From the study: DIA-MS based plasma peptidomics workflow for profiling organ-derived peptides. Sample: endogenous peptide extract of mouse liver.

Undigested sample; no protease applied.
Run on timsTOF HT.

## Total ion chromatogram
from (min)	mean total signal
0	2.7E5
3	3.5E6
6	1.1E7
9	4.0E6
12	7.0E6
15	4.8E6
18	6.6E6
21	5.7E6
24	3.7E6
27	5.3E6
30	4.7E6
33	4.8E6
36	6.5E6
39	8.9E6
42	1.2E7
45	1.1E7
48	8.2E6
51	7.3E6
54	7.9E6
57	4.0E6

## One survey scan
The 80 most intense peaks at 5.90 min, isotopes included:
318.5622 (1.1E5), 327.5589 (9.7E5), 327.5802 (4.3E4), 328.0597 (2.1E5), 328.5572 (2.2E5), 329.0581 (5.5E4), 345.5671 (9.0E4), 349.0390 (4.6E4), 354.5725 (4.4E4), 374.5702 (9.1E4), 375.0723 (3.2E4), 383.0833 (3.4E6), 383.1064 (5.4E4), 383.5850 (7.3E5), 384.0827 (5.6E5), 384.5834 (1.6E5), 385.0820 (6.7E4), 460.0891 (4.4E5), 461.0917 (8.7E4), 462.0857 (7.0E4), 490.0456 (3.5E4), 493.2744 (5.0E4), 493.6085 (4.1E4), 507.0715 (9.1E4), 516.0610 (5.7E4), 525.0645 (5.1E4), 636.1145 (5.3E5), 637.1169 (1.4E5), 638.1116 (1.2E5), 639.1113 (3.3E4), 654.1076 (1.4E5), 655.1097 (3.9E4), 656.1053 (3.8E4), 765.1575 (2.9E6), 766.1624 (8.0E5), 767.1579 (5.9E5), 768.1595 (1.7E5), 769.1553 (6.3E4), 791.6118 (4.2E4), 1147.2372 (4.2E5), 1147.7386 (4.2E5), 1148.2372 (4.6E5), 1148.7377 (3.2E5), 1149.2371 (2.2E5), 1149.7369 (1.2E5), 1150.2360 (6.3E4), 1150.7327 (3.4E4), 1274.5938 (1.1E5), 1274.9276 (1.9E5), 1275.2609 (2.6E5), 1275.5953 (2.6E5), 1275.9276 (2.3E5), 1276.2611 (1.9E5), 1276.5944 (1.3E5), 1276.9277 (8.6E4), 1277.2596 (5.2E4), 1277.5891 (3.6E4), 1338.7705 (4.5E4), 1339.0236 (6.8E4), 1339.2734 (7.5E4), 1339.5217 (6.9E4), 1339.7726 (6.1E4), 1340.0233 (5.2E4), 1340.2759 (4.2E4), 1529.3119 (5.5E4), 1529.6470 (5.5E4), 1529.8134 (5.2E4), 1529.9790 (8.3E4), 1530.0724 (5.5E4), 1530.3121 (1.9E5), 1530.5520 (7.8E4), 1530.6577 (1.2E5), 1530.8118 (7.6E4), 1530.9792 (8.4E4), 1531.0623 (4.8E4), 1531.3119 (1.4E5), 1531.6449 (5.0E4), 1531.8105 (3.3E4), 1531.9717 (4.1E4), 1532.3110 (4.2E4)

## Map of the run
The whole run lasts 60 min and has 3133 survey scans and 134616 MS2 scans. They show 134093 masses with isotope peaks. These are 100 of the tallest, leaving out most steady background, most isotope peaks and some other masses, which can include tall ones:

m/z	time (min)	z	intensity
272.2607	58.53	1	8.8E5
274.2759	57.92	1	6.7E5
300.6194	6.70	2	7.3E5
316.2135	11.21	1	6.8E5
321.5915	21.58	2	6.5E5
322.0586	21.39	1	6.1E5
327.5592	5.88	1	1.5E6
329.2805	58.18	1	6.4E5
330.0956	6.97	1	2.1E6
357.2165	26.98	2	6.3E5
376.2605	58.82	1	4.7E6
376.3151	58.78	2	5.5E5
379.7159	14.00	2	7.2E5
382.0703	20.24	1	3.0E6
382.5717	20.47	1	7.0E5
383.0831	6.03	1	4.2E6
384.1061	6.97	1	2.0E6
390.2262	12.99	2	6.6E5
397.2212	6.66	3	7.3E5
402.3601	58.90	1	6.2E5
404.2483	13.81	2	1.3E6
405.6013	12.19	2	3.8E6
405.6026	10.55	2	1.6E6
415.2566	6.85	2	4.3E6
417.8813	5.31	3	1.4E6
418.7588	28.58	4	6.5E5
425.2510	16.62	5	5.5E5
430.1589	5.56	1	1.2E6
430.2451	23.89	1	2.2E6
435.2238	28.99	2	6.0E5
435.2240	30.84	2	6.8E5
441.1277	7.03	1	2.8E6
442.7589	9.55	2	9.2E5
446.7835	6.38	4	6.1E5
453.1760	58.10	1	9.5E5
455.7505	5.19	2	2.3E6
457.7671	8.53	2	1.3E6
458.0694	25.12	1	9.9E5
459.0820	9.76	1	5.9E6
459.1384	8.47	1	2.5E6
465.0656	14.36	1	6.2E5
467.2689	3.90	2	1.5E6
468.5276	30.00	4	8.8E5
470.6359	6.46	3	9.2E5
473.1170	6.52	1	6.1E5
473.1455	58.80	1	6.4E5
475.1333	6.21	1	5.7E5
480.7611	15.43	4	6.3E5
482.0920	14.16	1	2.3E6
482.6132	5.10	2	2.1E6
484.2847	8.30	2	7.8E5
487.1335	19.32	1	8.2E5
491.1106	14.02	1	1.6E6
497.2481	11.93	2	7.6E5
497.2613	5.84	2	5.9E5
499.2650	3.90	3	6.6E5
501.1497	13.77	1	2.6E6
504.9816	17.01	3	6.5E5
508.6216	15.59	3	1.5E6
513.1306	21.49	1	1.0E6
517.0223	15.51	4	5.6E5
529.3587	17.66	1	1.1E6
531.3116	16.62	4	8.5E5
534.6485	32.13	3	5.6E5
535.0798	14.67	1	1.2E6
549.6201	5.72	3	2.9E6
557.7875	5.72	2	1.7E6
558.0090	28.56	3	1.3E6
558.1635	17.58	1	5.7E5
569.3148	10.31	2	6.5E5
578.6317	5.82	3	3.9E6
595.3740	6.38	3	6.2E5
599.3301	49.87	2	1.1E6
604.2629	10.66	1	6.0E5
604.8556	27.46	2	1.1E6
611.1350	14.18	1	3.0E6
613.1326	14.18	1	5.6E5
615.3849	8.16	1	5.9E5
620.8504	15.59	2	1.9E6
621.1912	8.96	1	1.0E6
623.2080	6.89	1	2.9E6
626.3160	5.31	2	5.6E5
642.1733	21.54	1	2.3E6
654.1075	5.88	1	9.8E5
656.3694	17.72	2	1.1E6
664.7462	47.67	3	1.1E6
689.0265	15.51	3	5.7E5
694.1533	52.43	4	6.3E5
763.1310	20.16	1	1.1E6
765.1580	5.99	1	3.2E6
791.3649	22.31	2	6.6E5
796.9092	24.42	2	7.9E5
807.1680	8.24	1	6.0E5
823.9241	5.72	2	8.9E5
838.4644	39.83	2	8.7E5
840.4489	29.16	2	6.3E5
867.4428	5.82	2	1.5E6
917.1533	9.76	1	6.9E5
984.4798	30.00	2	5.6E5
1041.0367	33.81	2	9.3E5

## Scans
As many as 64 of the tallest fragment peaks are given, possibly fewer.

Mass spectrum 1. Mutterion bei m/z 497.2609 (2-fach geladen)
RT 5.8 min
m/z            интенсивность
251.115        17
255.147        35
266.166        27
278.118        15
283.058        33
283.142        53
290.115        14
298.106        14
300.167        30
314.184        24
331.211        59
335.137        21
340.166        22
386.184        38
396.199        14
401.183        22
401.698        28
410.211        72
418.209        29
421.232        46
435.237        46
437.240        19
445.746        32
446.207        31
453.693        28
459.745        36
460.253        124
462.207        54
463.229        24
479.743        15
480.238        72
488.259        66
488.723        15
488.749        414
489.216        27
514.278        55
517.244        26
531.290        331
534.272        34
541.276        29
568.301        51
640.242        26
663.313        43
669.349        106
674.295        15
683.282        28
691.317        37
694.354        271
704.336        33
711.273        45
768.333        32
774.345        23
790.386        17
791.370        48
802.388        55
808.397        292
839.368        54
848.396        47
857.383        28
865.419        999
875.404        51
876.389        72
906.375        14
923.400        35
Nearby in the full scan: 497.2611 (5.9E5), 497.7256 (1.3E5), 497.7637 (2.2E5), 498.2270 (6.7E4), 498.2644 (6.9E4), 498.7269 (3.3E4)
Annotation:
283.142: b3-NH3
300.167: b3
314.184: y3-NH3
331.211: y3
335.137: int(GNY)
401.698: b7-NH3^2+
410.211: b7^2+
435.237: a4
446.207: b4-NH3
459.745: b8^2+
460.253: y4
463.229: b4
488.259: precursor-H2O^2+
488.749: precursor-NH3^2+
517.244: b5-NH3
531.290: y5
534.272: b5
663.313: b6
694.354: y6
790.386: y7-H2O
791.370: y7-NH3
802.388: b7-NH3
808.397: y7
848.396: y8-NH3
865.419: y8
Best hit: KGNYAERVG (0.99)
From: Histone H2A type 2-A (Hist2h2aa1, Q6GSS7) (or a close relative)

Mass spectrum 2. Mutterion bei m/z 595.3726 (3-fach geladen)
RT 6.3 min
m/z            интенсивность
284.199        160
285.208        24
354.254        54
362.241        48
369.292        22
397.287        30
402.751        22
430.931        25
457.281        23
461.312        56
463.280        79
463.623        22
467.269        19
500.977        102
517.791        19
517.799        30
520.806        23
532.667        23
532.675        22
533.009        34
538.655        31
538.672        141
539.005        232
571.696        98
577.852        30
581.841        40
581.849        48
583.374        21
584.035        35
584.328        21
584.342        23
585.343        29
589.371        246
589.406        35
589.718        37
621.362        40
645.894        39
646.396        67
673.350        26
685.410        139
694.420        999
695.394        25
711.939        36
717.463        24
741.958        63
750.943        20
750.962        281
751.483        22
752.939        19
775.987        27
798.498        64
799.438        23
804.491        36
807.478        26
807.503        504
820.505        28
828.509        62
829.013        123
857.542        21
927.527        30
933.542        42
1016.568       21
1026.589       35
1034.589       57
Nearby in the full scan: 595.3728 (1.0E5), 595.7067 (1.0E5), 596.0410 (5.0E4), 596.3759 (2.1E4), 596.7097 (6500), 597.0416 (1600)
Annotation:
284.199: b3
354.254: int(PKK)
362.241: y3
397.287: b4
402.751: y7^2+
461.312: y4
467.269: y8^2+
500.977: y13^3+
517.799: y9^2+
538.672: y14^3+
539.005: y14^3+ isotope
571.696: y15^3+
581.841: y10^2+
584.342: int(PKKTE)
589.371: precursor-H2O^3+
589.406: y5
645.894: y11^2+
685.410: y12-H2O^2+
694.420: y12^2+
711.939: b13^2+
717.463: y6
741.958: y13-H2O^2+
750.962: y13^2+
775.987: b14^2+
798.498: y14-H2O^2+
804.491: y7
807.503: y14^2+
933.542: y8
1016.568: y9-H2O
1034.589: y9
Best hit: AVLLPKKTESQKVKSK (0.99)
From: Histone H2A.J (H2aj, Q8R1M2)

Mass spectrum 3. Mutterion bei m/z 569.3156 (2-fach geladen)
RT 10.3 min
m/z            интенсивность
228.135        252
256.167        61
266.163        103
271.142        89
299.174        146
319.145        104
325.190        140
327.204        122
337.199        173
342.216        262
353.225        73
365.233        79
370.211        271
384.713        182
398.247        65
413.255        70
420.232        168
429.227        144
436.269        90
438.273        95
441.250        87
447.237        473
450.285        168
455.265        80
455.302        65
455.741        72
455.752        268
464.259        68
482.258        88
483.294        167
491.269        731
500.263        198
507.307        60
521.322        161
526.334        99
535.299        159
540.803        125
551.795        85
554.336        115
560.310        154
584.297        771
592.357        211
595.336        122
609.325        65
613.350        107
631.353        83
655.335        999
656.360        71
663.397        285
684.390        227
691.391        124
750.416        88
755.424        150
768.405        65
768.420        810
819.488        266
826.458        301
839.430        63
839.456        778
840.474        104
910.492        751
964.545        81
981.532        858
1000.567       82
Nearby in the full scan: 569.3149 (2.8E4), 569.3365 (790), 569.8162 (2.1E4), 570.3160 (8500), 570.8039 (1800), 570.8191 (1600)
Annotation:
228.135: b3
256.167: int(AAL)
266.163: int(HK)
299.174: b4
319.145: y2
327.204: int(AAAL)
337.199: int(AHK)
342.216: a5
370.211: b5
384.713: y6^2+
420.232: y7^2+
429.227: y3-H2O
447.237: y3
450.285: int(LAHK)
455.302: a6
455.752: y8^2+
483.294: b6
491.269: y9^2+
500.263: int(AHKY)
526.334: a7
540.803: y10^2+
554.336: b7
560.310: precursor-H2O^2+
584.297: y4
655.335: y5
663.397: a8
691.391: b8
768.420: y6
819.488: b9
839.456: y7
910.492: y8
964.545: b10-H2O
981.532: y9
Best hit: GVAAALAHKYH (0.99)
From: Beta-globin (Hbb-bs, A8DUK4)

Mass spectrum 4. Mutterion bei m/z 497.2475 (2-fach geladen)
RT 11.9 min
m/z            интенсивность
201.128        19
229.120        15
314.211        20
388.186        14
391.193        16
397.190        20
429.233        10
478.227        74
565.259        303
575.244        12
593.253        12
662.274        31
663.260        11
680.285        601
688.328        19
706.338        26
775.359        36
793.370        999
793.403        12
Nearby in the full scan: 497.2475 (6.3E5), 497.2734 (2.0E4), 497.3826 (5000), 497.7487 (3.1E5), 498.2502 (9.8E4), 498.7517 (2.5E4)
Annotation:
229.120: int(LD)
314.211: b3
388.186: y7-H2O^2+
391.193: y3
397.190: y7^2+
429.233: b4
478.227: y4
565.259: y5
662.274: y6-H2O
663.260: y6-NH3
680.285: y6
775.359: y7-H2O
793.370: y7
Best hit: SILDSSERS (0.99)
From: Kynureninase (Kynu, Q9CXF0)

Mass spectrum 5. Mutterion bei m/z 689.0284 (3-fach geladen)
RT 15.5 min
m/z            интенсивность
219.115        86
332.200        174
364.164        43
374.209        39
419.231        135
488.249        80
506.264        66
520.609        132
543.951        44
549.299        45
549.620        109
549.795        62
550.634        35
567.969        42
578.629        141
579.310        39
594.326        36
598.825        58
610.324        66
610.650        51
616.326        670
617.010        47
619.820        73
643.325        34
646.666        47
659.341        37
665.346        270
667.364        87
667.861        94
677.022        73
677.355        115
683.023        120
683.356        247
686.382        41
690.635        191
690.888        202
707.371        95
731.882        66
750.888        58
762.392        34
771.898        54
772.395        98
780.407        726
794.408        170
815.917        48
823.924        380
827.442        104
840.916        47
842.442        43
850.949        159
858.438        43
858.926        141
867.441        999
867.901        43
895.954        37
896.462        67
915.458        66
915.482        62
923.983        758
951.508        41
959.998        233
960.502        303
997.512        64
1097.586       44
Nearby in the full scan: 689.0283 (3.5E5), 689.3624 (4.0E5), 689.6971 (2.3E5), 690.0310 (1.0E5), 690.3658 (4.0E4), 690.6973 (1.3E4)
Annotation:
219.115: b2
332.200: b3
364.164: int(PEH)
419.231: b4
488.249: b5-H2O
506.264: b5
549.299: y10^2+
578.629: y16^3+
598.825: y11^2+
616.326: y17^3+
619.820: b11^2+
659.341: b12-H2O^2+
665.346: y18^3+
667.364: y12^2+
667.861: y12^2+ isotope
683.023: precursor-H2O^3+
683.356: precursor-NH3^3+
731.882: y13^2+
771.898: y14-NH3^2+
772.395: y14-NH3^2+ isotope
780.407: y14^2+
823.924: y15^2+
827.442: y8
858.438: b16-H2O^2+
858.926: b16-NH3^2+
867.441: b16^2+
895.954: b17^2+
896.462: b17^2+ isotope
915.458: y17-NH3^2+
923.983: y17^2+
959.998: b18^2+
960.502: b18^2+ isotope
997.512: y18^2+
1097.586: y10
Best hit: AFLSSPEHVNRPINGNGKQ (0.99)
From: Glutathione S-transferase P 1 (Gstp1, P19157) (or a close relative)

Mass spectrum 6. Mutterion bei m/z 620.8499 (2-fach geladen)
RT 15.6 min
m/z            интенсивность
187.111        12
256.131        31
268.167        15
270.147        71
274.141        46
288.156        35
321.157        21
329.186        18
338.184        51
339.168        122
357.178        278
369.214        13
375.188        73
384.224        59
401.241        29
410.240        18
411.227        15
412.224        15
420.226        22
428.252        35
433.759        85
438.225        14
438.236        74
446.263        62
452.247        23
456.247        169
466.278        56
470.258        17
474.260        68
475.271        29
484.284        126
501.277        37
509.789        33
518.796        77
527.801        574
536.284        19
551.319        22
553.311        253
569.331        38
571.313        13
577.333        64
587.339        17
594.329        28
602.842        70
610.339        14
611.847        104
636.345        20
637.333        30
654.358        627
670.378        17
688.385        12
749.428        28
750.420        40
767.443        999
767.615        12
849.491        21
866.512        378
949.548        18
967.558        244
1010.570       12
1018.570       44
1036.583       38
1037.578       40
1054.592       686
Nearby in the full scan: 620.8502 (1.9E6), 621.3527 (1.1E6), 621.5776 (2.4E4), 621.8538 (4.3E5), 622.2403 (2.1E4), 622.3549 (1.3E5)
Annotation:
187.111: b2
256.131: b3-H2O
270.147: int(VST-H2O)
274.141: b3
288.156: int(VST)
321.157: y2-NH3
338.184: y2
357.178: b4-H2O
375.188: b4
384.224: y6^2+
401.241: int(STVL)
433.759: y7^2+
446.263: a5
456.247: b5-H2O
466.278: y3
474.260: b5
484.284: y8^2+
518.796: y9-H2O^2+
527.801: y9^2+
536.284: y4-NH3
553.311: y4
569.331: b6-H2O
577.333: y10^2+
587.339: b6
611.847: precursor-H2O^2+
636.345: y5-H2O
637.333: y5-NH3
654.358: y5
670.378: b7-H2O
688.385: b7
749.428: y6-H2O
750.420: y6-NH3
767.443: y6
849.491: y7-NH3
866.512: y7
949.548: y8-H2O
967.558: y8
1036.583: y9-H2O
1037.578: y9-H2O isotope
1054.592: y9
Best hit: SVSTVLTSKYR (0.99)
From: Hemoglobin subunit alpha (Hba, P01942) (or a close relative)

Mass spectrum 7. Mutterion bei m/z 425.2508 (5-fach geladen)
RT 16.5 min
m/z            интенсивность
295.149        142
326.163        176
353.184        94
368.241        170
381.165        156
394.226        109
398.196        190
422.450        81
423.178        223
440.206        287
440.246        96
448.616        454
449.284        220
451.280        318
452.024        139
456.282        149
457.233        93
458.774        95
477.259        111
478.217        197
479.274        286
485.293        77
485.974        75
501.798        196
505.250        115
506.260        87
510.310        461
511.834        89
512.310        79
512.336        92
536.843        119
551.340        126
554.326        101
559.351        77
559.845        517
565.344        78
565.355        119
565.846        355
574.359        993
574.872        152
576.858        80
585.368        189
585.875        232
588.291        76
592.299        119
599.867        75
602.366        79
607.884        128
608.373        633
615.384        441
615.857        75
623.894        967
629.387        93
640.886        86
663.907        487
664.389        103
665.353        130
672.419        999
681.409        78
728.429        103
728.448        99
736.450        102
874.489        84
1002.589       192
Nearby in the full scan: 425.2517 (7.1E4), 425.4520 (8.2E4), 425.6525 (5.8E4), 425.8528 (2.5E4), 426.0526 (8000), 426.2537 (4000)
Annotation:
440.206: b3-NH3
440.246: int(WRP)
448.616: y12^3+
457.233: b3
479.274: int(RPPQ)
501.798: y9-NH3^2+
510.310: y9^2+
565.355: y10-H2O^2+
565.846: y10-NH3^2+
574.359: y10^2+
615.384: y11-NH3^2+
623.894: y11^2+
663.907: y12-NH3^2+
672.419: y12^2+
736.450: y13^2+
1002.589: y9-NH3
Best hit: NWRPPQPVKGRVVRASFK (0.90)
From: Carbonic anhydrase 3 (Ca3, P16015)

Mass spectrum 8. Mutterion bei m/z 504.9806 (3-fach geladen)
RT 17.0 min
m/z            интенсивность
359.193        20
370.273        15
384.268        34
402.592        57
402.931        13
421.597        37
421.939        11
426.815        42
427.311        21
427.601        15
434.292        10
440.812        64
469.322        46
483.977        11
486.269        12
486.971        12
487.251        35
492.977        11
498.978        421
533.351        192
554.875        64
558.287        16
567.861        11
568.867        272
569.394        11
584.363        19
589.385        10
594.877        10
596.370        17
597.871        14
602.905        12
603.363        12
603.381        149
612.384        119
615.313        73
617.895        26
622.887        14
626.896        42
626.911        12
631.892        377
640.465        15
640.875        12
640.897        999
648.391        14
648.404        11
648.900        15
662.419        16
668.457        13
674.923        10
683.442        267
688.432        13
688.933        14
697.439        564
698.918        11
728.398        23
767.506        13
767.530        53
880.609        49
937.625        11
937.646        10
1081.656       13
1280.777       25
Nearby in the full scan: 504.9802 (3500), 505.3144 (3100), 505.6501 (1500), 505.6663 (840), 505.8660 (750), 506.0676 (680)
Annotation:
359.193: y4-H2O
384.268: b7^2+
440.812: b8^2+
469.322: b9^2+
487.251: y6-H2O
498.978: precursor-H2O^3+
533.351: b11^2+
558.287: y7-H2O
568.867: b12^2+
603.381: b13-H2O^2+
612.384: b13^2+
615.313: y8-H2O
631.892: b14-H2O^2+
640.465: a6
640.897: b14^2+
648.391: y14-H2O^2+
648.900: y14-NH3^2+
668.457: b6
688.432: b15-H2O^2+
688.933: b15-NH3^2+
697.439: b15^2+
728.398: y9-H2O
767.530: b7
880.609: b8
937.625: b9
1280.777: b14
Best hit: AKKRIAVIGAGASGLT (0.99)
From: Flavin-containing monooxygenase 5 (Fmo5, P97872)

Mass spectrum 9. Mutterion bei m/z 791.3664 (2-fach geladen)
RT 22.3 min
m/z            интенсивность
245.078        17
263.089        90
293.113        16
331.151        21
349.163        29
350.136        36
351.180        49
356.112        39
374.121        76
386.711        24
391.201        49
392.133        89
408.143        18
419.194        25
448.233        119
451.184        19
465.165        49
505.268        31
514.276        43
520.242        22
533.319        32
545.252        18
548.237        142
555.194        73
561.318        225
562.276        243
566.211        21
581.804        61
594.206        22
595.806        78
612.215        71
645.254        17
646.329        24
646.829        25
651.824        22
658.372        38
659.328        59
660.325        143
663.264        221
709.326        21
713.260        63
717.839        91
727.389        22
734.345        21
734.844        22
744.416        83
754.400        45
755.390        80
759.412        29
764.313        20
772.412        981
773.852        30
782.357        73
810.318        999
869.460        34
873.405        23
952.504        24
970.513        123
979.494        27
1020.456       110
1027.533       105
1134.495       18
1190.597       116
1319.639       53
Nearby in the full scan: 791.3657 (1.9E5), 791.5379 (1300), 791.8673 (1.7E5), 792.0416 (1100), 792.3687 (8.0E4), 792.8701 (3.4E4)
Annotation:
245.078: y2-H2O
263.089: y2
293.113: int(YE)
331.151: b3-H2O
349.163: b3
350.136: int(GYE)
351.180: int(HVN)
374.121: y3-H2O
386.711: b7^2+
392.133: y3
408.143: int(YED)
419.194: int(PTGY)
448.233: b4
451.184: int(TGYE)
465.165: int(GYED)
505.268: b10-H2O^2+
514.276: b10^2+
545.252: b5-NH3
548.237: int(PTGYE)
555.194: y4
562.276: b5
594.206: y5-H2O
595.806: b11^2+
612.215: y5
658.372: int(PHVNPL)
659.328: b6
660.325: b12^2+
663.264: int(PTGYED)
709.326: b13-NH3^2+
713.260: y6
717.839: b13^2+
734.345: y13^2+
734.844: y13^2+ isotope
744.416: a7
754.400: b7-H2O
755.390: b7-NH3
772.412: b7
782.357: precursor-H2O^2+
810.318: y7
869.460: b8
952.504: b9-H2O
970.513: b9
1020.456: y9
1027.533: b10
1134.495: y10
1190.597: b11
1319.639: b12
Best hit: NPHVNPLPTGYEDE (0.99)
From: Cytochrome c oxidase subunit 6A1, mitochondrial (Cox6a1, P43024)

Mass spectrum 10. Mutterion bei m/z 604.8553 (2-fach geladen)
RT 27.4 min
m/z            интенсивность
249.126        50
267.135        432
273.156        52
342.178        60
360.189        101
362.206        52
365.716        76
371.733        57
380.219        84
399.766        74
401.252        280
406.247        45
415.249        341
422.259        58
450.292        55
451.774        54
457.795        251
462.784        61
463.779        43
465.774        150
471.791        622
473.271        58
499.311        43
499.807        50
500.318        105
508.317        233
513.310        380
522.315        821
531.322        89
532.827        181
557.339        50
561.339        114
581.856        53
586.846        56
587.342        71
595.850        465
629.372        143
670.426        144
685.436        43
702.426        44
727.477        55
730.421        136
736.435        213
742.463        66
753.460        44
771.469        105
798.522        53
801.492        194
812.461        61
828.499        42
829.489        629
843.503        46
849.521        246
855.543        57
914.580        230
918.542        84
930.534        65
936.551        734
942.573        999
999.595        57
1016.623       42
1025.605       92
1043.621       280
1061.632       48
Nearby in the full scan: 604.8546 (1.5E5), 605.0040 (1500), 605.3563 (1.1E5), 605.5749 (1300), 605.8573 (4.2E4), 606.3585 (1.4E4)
Annotation:
249.126: y2-H2O
267.135: y2
273.156: b3
342.178: b4-H2O
360.189: b4
362.206: y3-H2O
365.716: b7^2+
380.219: y3
406.247: b8-H2O^2+
415.249: b8^2+
462.784: b9-H2O^2+
471.791: b9^2+
473.271: b5
513.310: b10-H2O^2+
522.315: b10^2+
532.827: y9^2+
561.339: y10^2+
595.850: precursor-H2O^2+
629.372: b6
702.426: a7
730.421: b7
736.435: y6
801.492: a8
812.461: b8-NH3
829.489: b8
849.521: y7
914.580: a9
918.542: y8-H2O
936.551: y8
942.573: b9
1025.605: b10-H2O
1043.621: b10
Best hit: SGKSIRTVLTF (0.99)
From: Alcohol dehydrogenase 1 (Adh1, P00329) (or a close relative)

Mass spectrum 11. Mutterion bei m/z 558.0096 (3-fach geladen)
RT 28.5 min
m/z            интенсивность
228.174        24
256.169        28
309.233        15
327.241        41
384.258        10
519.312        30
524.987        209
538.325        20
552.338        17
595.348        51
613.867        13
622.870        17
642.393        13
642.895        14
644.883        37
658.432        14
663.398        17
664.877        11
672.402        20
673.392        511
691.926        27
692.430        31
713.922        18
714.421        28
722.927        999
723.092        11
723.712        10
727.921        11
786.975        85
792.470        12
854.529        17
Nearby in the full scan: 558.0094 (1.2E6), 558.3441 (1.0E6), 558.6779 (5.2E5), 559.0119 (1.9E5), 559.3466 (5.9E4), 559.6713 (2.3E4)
Annotation:
228.174: b2
256.169: int(VGV)
309.233: b3-H2O
327.241: b3
524.987: y15^3+
538.325: y10^2+
552.338: precursor-NH3^3+
595.348: y11^2+
644.883: y12^2+
658.432: y6
664.877: y13-NH3^2+
673.392: y13^2+
713.922: y14-H2O^2+
714.421: y14-H2O^2+ isotope
722.927: y14^2+
786.975: y15^2+
854.529: y8-NH3
Best hit: VKVGVNGFGRIGRLVT (0.90)
From: Glyceraldehyde-3-phosphate dehydrogenase (Gapdh, P16858)

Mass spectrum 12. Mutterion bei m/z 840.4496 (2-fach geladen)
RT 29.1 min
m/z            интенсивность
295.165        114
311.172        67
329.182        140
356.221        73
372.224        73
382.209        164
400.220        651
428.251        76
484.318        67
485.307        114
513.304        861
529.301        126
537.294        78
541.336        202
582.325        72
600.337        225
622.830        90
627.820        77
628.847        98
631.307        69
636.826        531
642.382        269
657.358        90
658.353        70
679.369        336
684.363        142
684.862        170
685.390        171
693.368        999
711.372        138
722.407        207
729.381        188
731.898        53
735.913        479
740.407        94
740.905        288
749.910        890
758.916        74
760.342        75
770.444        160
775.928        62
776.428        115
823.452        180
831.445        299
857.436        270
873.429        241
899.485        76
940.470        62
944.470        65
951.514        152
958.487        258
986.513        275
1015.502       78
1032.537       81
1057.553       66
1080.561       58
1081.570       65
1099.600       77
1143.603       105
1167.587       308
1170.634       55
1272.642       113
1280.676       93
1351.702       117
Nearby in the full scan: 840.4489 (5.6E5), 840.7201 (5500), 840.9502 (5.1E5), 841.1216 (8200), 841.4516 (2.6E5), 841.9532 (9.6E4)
Annotation:
295.165: y2
311.172: b3-H2O
329.182: b3
356.221: int(ELL)
372.224: a4
382.209: b4-H2O
400.220: b4
428.251: int(GKEL)
485.307: a5
513.304: b5
537.294: y4
582.325: b6-H2O
600.337: b6
627.820: b12-H2O^2+
636.826: b12^2+
684.363: b13-H2O^2+
684.862: b13-NH3^2+
693.368: b13^2+
711.372: b7-H2O
722.407: y6
729.381: b7
731.898: y13-NH3^2+
740.407: y13^2+
740.905: b14-H2O^2+
749.910: b14^2+
775.928: y14^2+
776.428: y14^2+ isotope
823.452: y7
831.445: precursor-H2O^2+
857.436: b8
940.470: b9-H2O
951.514: y8
958.487: b9
1015.502: b10
1080.561: y9
1081.570: y9 isotope
1143.603: b11
1167.587: y10
1272.642: b12
1280.676: y11
1351.702: y12
Best hit: [+42.0106]-SAKAISEQTGKELLY (0.99)
From: ATP-citrate synthase (Acly, Q91V92)

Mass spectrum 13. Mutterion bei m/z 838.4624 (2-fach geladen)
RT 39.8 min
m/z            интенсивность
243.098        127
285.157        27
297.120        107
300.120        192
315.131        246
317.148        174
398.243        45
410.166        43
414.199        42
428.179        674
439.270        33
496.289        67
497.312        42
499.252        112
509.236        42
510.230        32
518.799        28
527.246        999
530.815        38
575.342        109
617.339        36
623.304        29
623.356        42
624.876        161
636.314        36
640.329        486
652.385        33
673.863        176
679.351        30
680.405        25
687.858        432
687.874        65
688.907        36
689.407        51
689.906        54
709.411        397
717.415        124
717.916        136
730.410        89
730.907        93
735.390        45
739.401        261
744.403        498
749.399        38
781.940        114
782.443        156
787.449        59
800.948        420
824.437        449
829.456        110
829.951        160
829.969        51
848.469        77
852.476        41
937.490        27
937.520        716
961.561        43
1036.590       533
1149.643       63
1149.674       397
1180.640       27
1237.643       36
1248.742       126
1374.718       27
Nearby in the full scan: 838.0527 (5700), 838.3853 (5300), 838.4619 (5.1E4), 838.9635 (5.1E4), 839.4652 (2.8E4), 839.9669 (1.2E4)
Annotation:
243.098: b2
285.157: int(GQV)
297.120: int(EGQ-H2O)
300.120: b3
315.131: int(EGQ)
398.243: int(GQVL)
410.166: b4-H2O
414.199: int(EGQV)
428.179: b4
439.270: y4
496.289: y5
499.252: a5
509.236: b5-H2O
518.799: y10^2+
527.246: b5
575.342: y11^2+
623.304: b6-NH3
624.876: y12^2+
640.329: b6
652.385: y6
679.351: b13-NH3^2+
687.858: b13^2+
688.907: y13^2+
689.407: y13^2+ isotope
689.906: y13^2+ 2nd isotope
709.411: y7
717.415: y14^2+
717.916: y14^2+ isotope
735.390: b14-H2O^2+
739.401: b7
744.403: b14^2+
781.940: y15^2+
782.443: y15^2+ isotope
800.948: b15^2+
824.437: y8
829.456: precursor-H2O^2+
829.951: precursor-NH3^2+
852.476: b8
937.520: y9
1036.590: y10
1149.674: y11
1180.640: b11
1237.643: b12
1248.742: y12
1374.718: b13
Best hit: [+42.0106]-AEGQVLVLDGRGHLLG (0.99)
From: Large ribosomal subunit protein uL13 (Rpl13a, P19253)

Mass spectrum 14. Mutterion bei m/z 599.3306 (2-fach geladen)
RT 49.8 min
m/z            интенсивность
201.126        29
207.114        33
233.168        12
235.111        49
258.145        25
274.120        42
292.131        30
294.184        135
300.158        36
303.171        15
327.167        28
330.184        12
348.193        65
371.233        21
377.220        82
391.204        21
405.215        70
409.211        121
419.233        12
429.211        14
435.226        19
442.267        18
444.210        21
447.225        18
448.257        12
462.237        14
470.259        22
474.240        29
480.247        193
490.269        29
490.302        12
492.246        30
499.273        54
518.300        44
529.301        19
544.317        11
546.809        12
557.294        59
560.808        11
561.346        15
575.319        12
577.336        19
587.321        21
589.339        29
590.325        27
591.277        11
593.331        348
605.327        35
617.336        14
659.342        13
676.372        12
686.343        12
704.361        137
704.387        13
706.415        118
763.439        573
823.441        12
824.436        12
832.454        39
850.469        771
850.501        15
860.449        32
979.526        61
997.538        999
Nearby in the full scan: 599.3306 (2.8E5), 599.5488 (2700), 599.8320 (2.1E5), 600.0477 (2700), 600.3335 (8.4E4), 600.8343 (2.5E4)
Annotation:
201.126: b2
207.114: int(FS-CO)
235.111: int(FS)
258.145: int(SGI)
274.120: int(FSG-H2O)
292.131: int(FSG)
294.184: y2
300.158: int(LAD)
330.184: b3-H2O
348.193: b3
371.233: int(SGIL)
405.215: int(IFSG)
409.211: y3
435.226: b4
447.225: int(LADF)
462.237: y4-H2O
474.240: b5-H2O
480.247: y4
490.269: y9-H2O^2+
492.246: b5
499.273: y9^2+
546.809: y10-H2O^2+
575.319: y5-H2O
577.336: a6
587.321: b6-H2O
590.325: precursor-H2O^2+
593.331: y5
605.327: b6
706.415: y6
763.439: y7
832.454: y8-H2O
850.469: y8
979.526: y9-H2O
997.538: y9
Best hit: SIFSGILADFK (0.99)
From: 4-aminobutyrate aminotransferase, mitochondrial (Abat, P61922)

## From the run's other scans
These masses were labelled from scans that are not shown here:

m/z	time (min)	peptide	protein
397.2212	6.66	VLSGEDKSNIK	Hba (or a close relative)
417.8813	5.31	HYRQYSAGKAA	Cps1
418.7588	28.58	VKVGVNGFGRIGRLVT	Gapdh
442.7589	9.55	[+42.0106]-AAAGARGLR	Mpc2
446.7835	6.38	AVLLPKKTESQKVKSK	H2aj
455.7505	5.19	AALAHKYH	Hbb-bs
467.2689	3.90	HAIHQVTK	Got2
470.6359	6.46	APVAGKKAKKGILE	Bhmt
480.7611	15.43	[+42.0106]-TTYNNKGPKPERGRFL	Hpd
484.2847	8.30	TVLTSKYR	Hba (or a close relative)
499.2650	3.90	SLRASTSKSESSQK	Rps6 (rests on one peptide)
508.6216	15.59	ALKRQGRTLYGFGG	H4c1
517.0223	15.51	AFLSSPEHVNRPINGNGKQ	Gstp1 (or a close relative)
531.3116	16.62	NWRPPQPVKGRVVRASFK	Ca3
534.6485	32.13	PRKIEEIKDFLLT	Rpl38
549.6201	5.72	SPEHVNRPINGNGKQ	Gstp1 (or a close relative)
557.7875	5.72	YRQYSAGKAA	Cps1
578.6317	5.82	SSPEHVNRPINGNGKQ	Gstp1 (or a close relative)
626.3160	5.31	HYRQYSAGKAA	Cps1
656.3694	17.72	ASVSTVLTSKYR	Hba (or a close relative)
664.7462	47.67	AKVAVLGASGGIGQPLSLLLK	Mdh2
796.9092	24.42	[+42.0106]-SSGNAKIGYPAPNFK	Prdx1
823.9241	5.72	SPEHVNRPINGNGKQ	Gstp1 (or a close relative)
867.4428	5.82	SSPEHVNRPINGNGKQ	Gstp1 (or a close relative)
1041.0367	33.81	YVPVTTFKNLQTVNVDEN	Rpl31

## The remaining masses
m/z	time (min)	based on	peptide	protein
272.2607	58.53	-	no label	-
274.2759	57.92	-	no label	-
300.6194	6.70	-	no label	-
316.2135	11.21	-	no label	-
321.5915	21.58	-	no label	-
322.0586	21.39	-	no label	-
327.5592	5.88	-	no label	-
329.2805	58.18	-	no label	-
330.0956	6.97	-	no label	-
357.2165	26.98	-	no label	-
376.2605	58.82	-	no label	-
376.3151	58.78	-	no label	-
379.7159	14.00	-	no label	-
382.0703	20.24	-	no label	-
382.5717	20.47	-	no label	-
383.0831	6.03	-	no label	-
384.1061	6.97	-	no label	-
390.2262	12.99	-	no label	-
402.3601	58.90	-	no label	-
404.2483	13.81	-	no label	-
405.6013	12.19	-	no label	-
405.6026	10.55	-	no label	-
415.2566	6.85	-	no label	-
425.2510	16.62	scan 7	NWRPPQPVKGRVVRASFK	Ca3
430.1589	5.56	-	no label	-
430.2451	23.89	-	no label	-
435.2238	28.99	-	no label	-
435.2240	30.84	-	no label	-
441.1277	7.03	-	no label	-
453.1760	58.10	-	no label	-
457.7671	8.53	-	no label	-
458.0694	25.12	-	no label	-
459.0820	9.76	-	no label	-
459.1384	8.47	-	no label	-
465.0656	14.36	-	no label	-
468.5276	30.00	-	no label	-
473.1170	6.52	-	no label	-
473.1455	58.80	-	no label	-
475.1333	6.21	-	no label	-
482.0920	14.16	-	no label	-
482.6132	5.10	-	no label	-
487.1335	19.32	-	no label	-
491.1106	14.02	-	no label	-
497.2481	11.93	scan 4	SILDSSERS	Kynu
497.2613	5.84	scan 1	KGNYAERVG	Hist2h2aa1 (or a close relative)
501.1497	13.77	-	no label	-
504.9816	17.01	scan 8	AKKRIAVIGAGASGLT	Fmo5
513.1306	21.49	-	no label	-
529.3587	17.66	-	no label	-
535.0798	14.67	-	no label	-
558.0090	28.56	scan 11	VKVGVNGFGRIGRLVT	Gapdh
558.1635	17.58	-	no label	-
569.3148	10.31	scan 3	GVAAALAHKYH	Hbb-bs
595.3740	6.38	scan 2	AVLLPKKTESQKVKSK	H2aj
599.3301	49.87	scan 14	SIFSGILADFK	Abat
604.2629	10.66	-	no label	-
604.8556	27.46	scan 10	SGKSIRTVLTF	Adh1 (or a close relative)
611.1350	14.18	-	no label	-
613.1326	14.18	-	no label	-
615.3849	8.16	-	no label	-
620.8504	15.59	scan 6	SVSTVLTSKYR	Hba (or a close relative)
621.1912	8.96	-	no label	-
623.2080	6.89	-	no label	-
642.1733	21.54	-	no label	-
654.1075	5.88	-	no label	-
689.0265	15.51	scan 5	AFLSSPEHVNRPINGNGKQ	Gstp1 (or a close relative)
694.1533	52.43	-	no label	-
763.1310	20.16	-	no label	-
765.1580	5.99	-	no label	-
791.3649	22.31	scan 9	NPHVNPLPTGYEDE	Cox6a1
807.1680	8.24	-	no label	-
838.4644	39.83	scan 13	[+42.0106]-AEGQVLVLDGRGHLLG	Rpl13a
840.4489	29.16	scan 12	[+42.0106]-SAKAISEQTGKELLY	Acly
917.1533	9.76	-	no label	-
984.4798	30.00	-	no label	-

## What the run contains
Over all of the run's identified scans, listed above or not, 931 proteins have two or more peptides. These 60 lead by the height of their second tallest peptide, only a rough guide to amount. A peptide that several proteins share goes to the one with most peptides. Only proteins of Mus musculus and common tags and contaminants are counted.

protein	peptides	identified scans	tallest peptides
Glutathione S-transferase P 1 (Gstp1, P19157)	55	130	3.9E6 2.9E6 5.7E5
Hemoglobin subunit alpha (Hba, P01942)	85	210	1.9E6 1.5E6 1.1E6
Carbamoyl-phosphate synthase [ammonia], mitochondrial (Cps1, Q8C196)	92	145	1.7E6 1.4E6 8.4E4
Beta-globin (Hbb-bs, A8DUK4)	44	91	2.3E6 6.5E5 5.3E5
Malate dehydrogenase, mitochondrial (Mdh2, P08249)	16	57	1.1E6 5.4E5 5.7E4
Histone H2A type 2-A (Hist2h2aa1, Q6GSS7) (or a close relative)	31	82	5.9E5 4.9E5 3.0E5
Ornithine transcarbamylase, mitochondrial (Otc, P11725)	24	64	4.1E5 3.7E5 1.4E5
Glutathione S-transferase A3 (Gsta3, P30115)	17	60	4.0E5 3.7E5 1.4E5
Sterol carrier protein 2 (Scp2, P32020)	65	166	4.4E5 3.6E5 2.3E5
Carbonic anhydrase 3 (Ca3, P16015)	35	84	8.5E5 3.5E5 2.1E5
Histone H2A type 1-B (H2ac4, C0HKE1) (or a close relative)	4	10	4.2E5 3.5E5 5.2E4
Alcohol dehydrogenase 1 (Adh1, P00329)	24	50	1.1E6 3.4E5 3.0E5
Trifunctional enzyme subunit alpha, mitochondrial (Hadha, Q8BMS1)	19	33	3.5E5 2.9E5 1.6E4
Histone H2A.J (H2aj, Q8R1M2)	11	31	6.2E5 2.7E5 2.2E5
ATP synthase peripheral stalk subunit b, mitochondrial (Atp5pb, Q9CQQ7)	6	20	4.9E5 2.5E5 5.8E4
Cytochrome c oxidase subunit 6B1 (Cox6b1, P56391)	8	12	3.8E5 2.4E5 1.9E4
Cytochrome c oxidase subunit 7C, mitochondrial (Cox7c, P17665)	17	78	2.9E5 2.3E5 2.0E5
Betaine--homocysteine S-methyltransferase 1 (Bhmt, O35490)	39	76	9.2E5 2.3E5 1.6E5
Cytochrome c oxidase subunit 7A2, mitochondrial (Cox7a2, P48771)	10	46	3.6E5 2.3E5 1.7E5
Cytochrome b-c1 complex subunit 9 (Uqcr10, Q8R1I1)	6	21	2.9E5 2.0E5 1.5E5
Small ribosomal subunit protein eS19 (Rps19, Q9CZX8)	14	26	4.4E5 1.9E5 6.9E4
Glyceraldehyde-3-phosphate dehydrogenase (Gapdh, P16858)	18	46	1.3E6 1.8E5 1.0E5
ATP synthase F(1) complex subunit alpha, mitochondrial (Atp5f1a, Q03265)	16	36	4.6E5 1.8E5 7.4E4
Cytochrome c, somatic (Cycs, P62897)	6	18	2.4E5 1.8E5 6100
Amine oxidase [flavin-containing] B (Maob, Q8BW75)	14	43	2.0E5 1.7E5 1.5E5
Histone H2B type 1-C/E/G (H2bc4, Q6ZWY9) (or a close relative)	19	37	2.6E5 1.7E5 4.0E4
Fibrinogen alpha chain (Fga, E9PV24)	14	34	3.7E5 1.7E5 3.4E4
Triosephosphate isomerase (Tpi1, P17751)	6	18	3.3E5 1.7E5 6.9E4
Cytochrome c oxidase subunit 6A1, mitochondrial (Cox6a1, P43024)	17	49	6.6E5 1.6E5 9.2E4
3-ketoacyl-CoA thiolase, mitochondrial (Acaa2, Q8BWT1)	22	40	3.0E5 1.6E5 8.6E4
Coiled-coil-helix-coiled-coil-helix domain containing 10 (Chchd10, Q7TNL9)	16	30	2.1E5 1.6E5 1.4E5
Cytochrome c1, heme protein, mitochondrial (Cyc1, Q9D0M3)	5	24	2.5E5 1.5E5 4.4E4
Histone H4 (H4c1, P62806)	13	21	1.5E6 1.5E5 1.4E5
ATP synthase peripheral stalk subunit OSCP, mitochondrial (Atp5po, Q9DB20)	18	57	2.4E5 1.4E5 6.4E4
Argininosuccinate synthase (Ass1, P16460)	24	35	1.7E5 1.4E5 9.5E4
Indolethylamine N-methyltransferase (Inmt, P40936)	9	13	2.9E5 1.4E5 2.7E4
Glutathione S-transferase Mu 1 (Gstm1, P10649)	21	163	3.9E5 1.3E5 1.2E5
Large ribosomal subunit protein eL27 (Rpl27, P61358)	6	26	1.3E5 1.3E5 2.3E4
Stress-70 protein, mitochondrial (Hspa9, P38647)	10	15	1.3E5 1.3E5 1.2E4
Non-histone chromosomal protein HMG-14 (Hmgn1, P18608)	5	15	2.3E5 1.3E5 6.1E4
Mitochondrial pyruvate carrier 2 (Mpc2, Q9D023)	8	13	9.2E5 1.3E5 5.1E4
Large ribosomal subunit protein eL6 (Rpl6, P47911)	7	73	4.1E5 1.2E5 1.1E5
Protein NipSnap homolog 1 (Nipsnap1, O55125)	13	45	3.0E5 1.2E5 1.1E5
Mitochondrial dicarboxylate carrier (Slc25a10, Q9QZD8)	10	31	1.5E5 1.2E5 3.6E4
Large ribosomal subunit protein uL13 (Rpl13a, P19253)	7	25	8.7E5 1.2E5 2.0E4
Copper transport protein ATOX1 (Atox1, O08997)	6	16	1.4E5 1.2E5 7600
Endoribonuclease LACTB2 (Lactb2, Q99KR3)	7	15	1.4E5 1.2E5 5.4E4
Large ribosomal subunit protein eL13 (Rpl13, P47963)	5	11	3.8E5 1.2E5 1.5E4
Kynurenine 3-monooxygenase (Kmo, Q91WN4)	5	7	5.4E5 1.2E5 2.2E4
Glycine N-methyltransferase (Gnmt, Q9QXF8)	3	6	1.3E5 1.2E5 9.0E4
Thymosin beta-4 (Tmsb4x, P20065)	40	74	1.4E5 1.1E5 3.5E4
ATP synthase peripheral stalk subunit F6, mitochondrial (Atp5pf, P97450)	29	74	2.5E5 1.1E5 8.8E4
Acyl-CoA-binding protein (Dbi, P31786)	22	48	2.2E5 1.1E5 3.9E4
10 kDa heat shock protein, mitochondrial (Hspe1, Q64433)	24	44	2.0E5 1.1E5 8.7E4
Glyoxylate reductase/hydroxypyruvate reductase (Grhpr, Q91Z53)	8	43	2.9E5 1.1E5 6.1E4
GTP:AMP phosphotransferase AK3, mitochondrial (Ak3, Q9WTP7)	10	25	1.8E5 1.1E5 6.1E4
ATP-citrate synthase (Acly, Q91V92)	9	16	6.3E5 1.1E5 3.1E4
Succinate dehydrogenase [ubiquinone] iron-sulfur subunit, mitochondrial (Sdhb, Q9CQA3)	7	12	1.5E5 1.1E5 8.1E4
Alpha-1-antitrypsin 1-2 (Serpina1b, P22599)	34	72	1.7E5 1.0E5 9.7E4
Glutamine synthetase (Glul, P15105)	12	61	4.7E5 1.0E5 6.3E4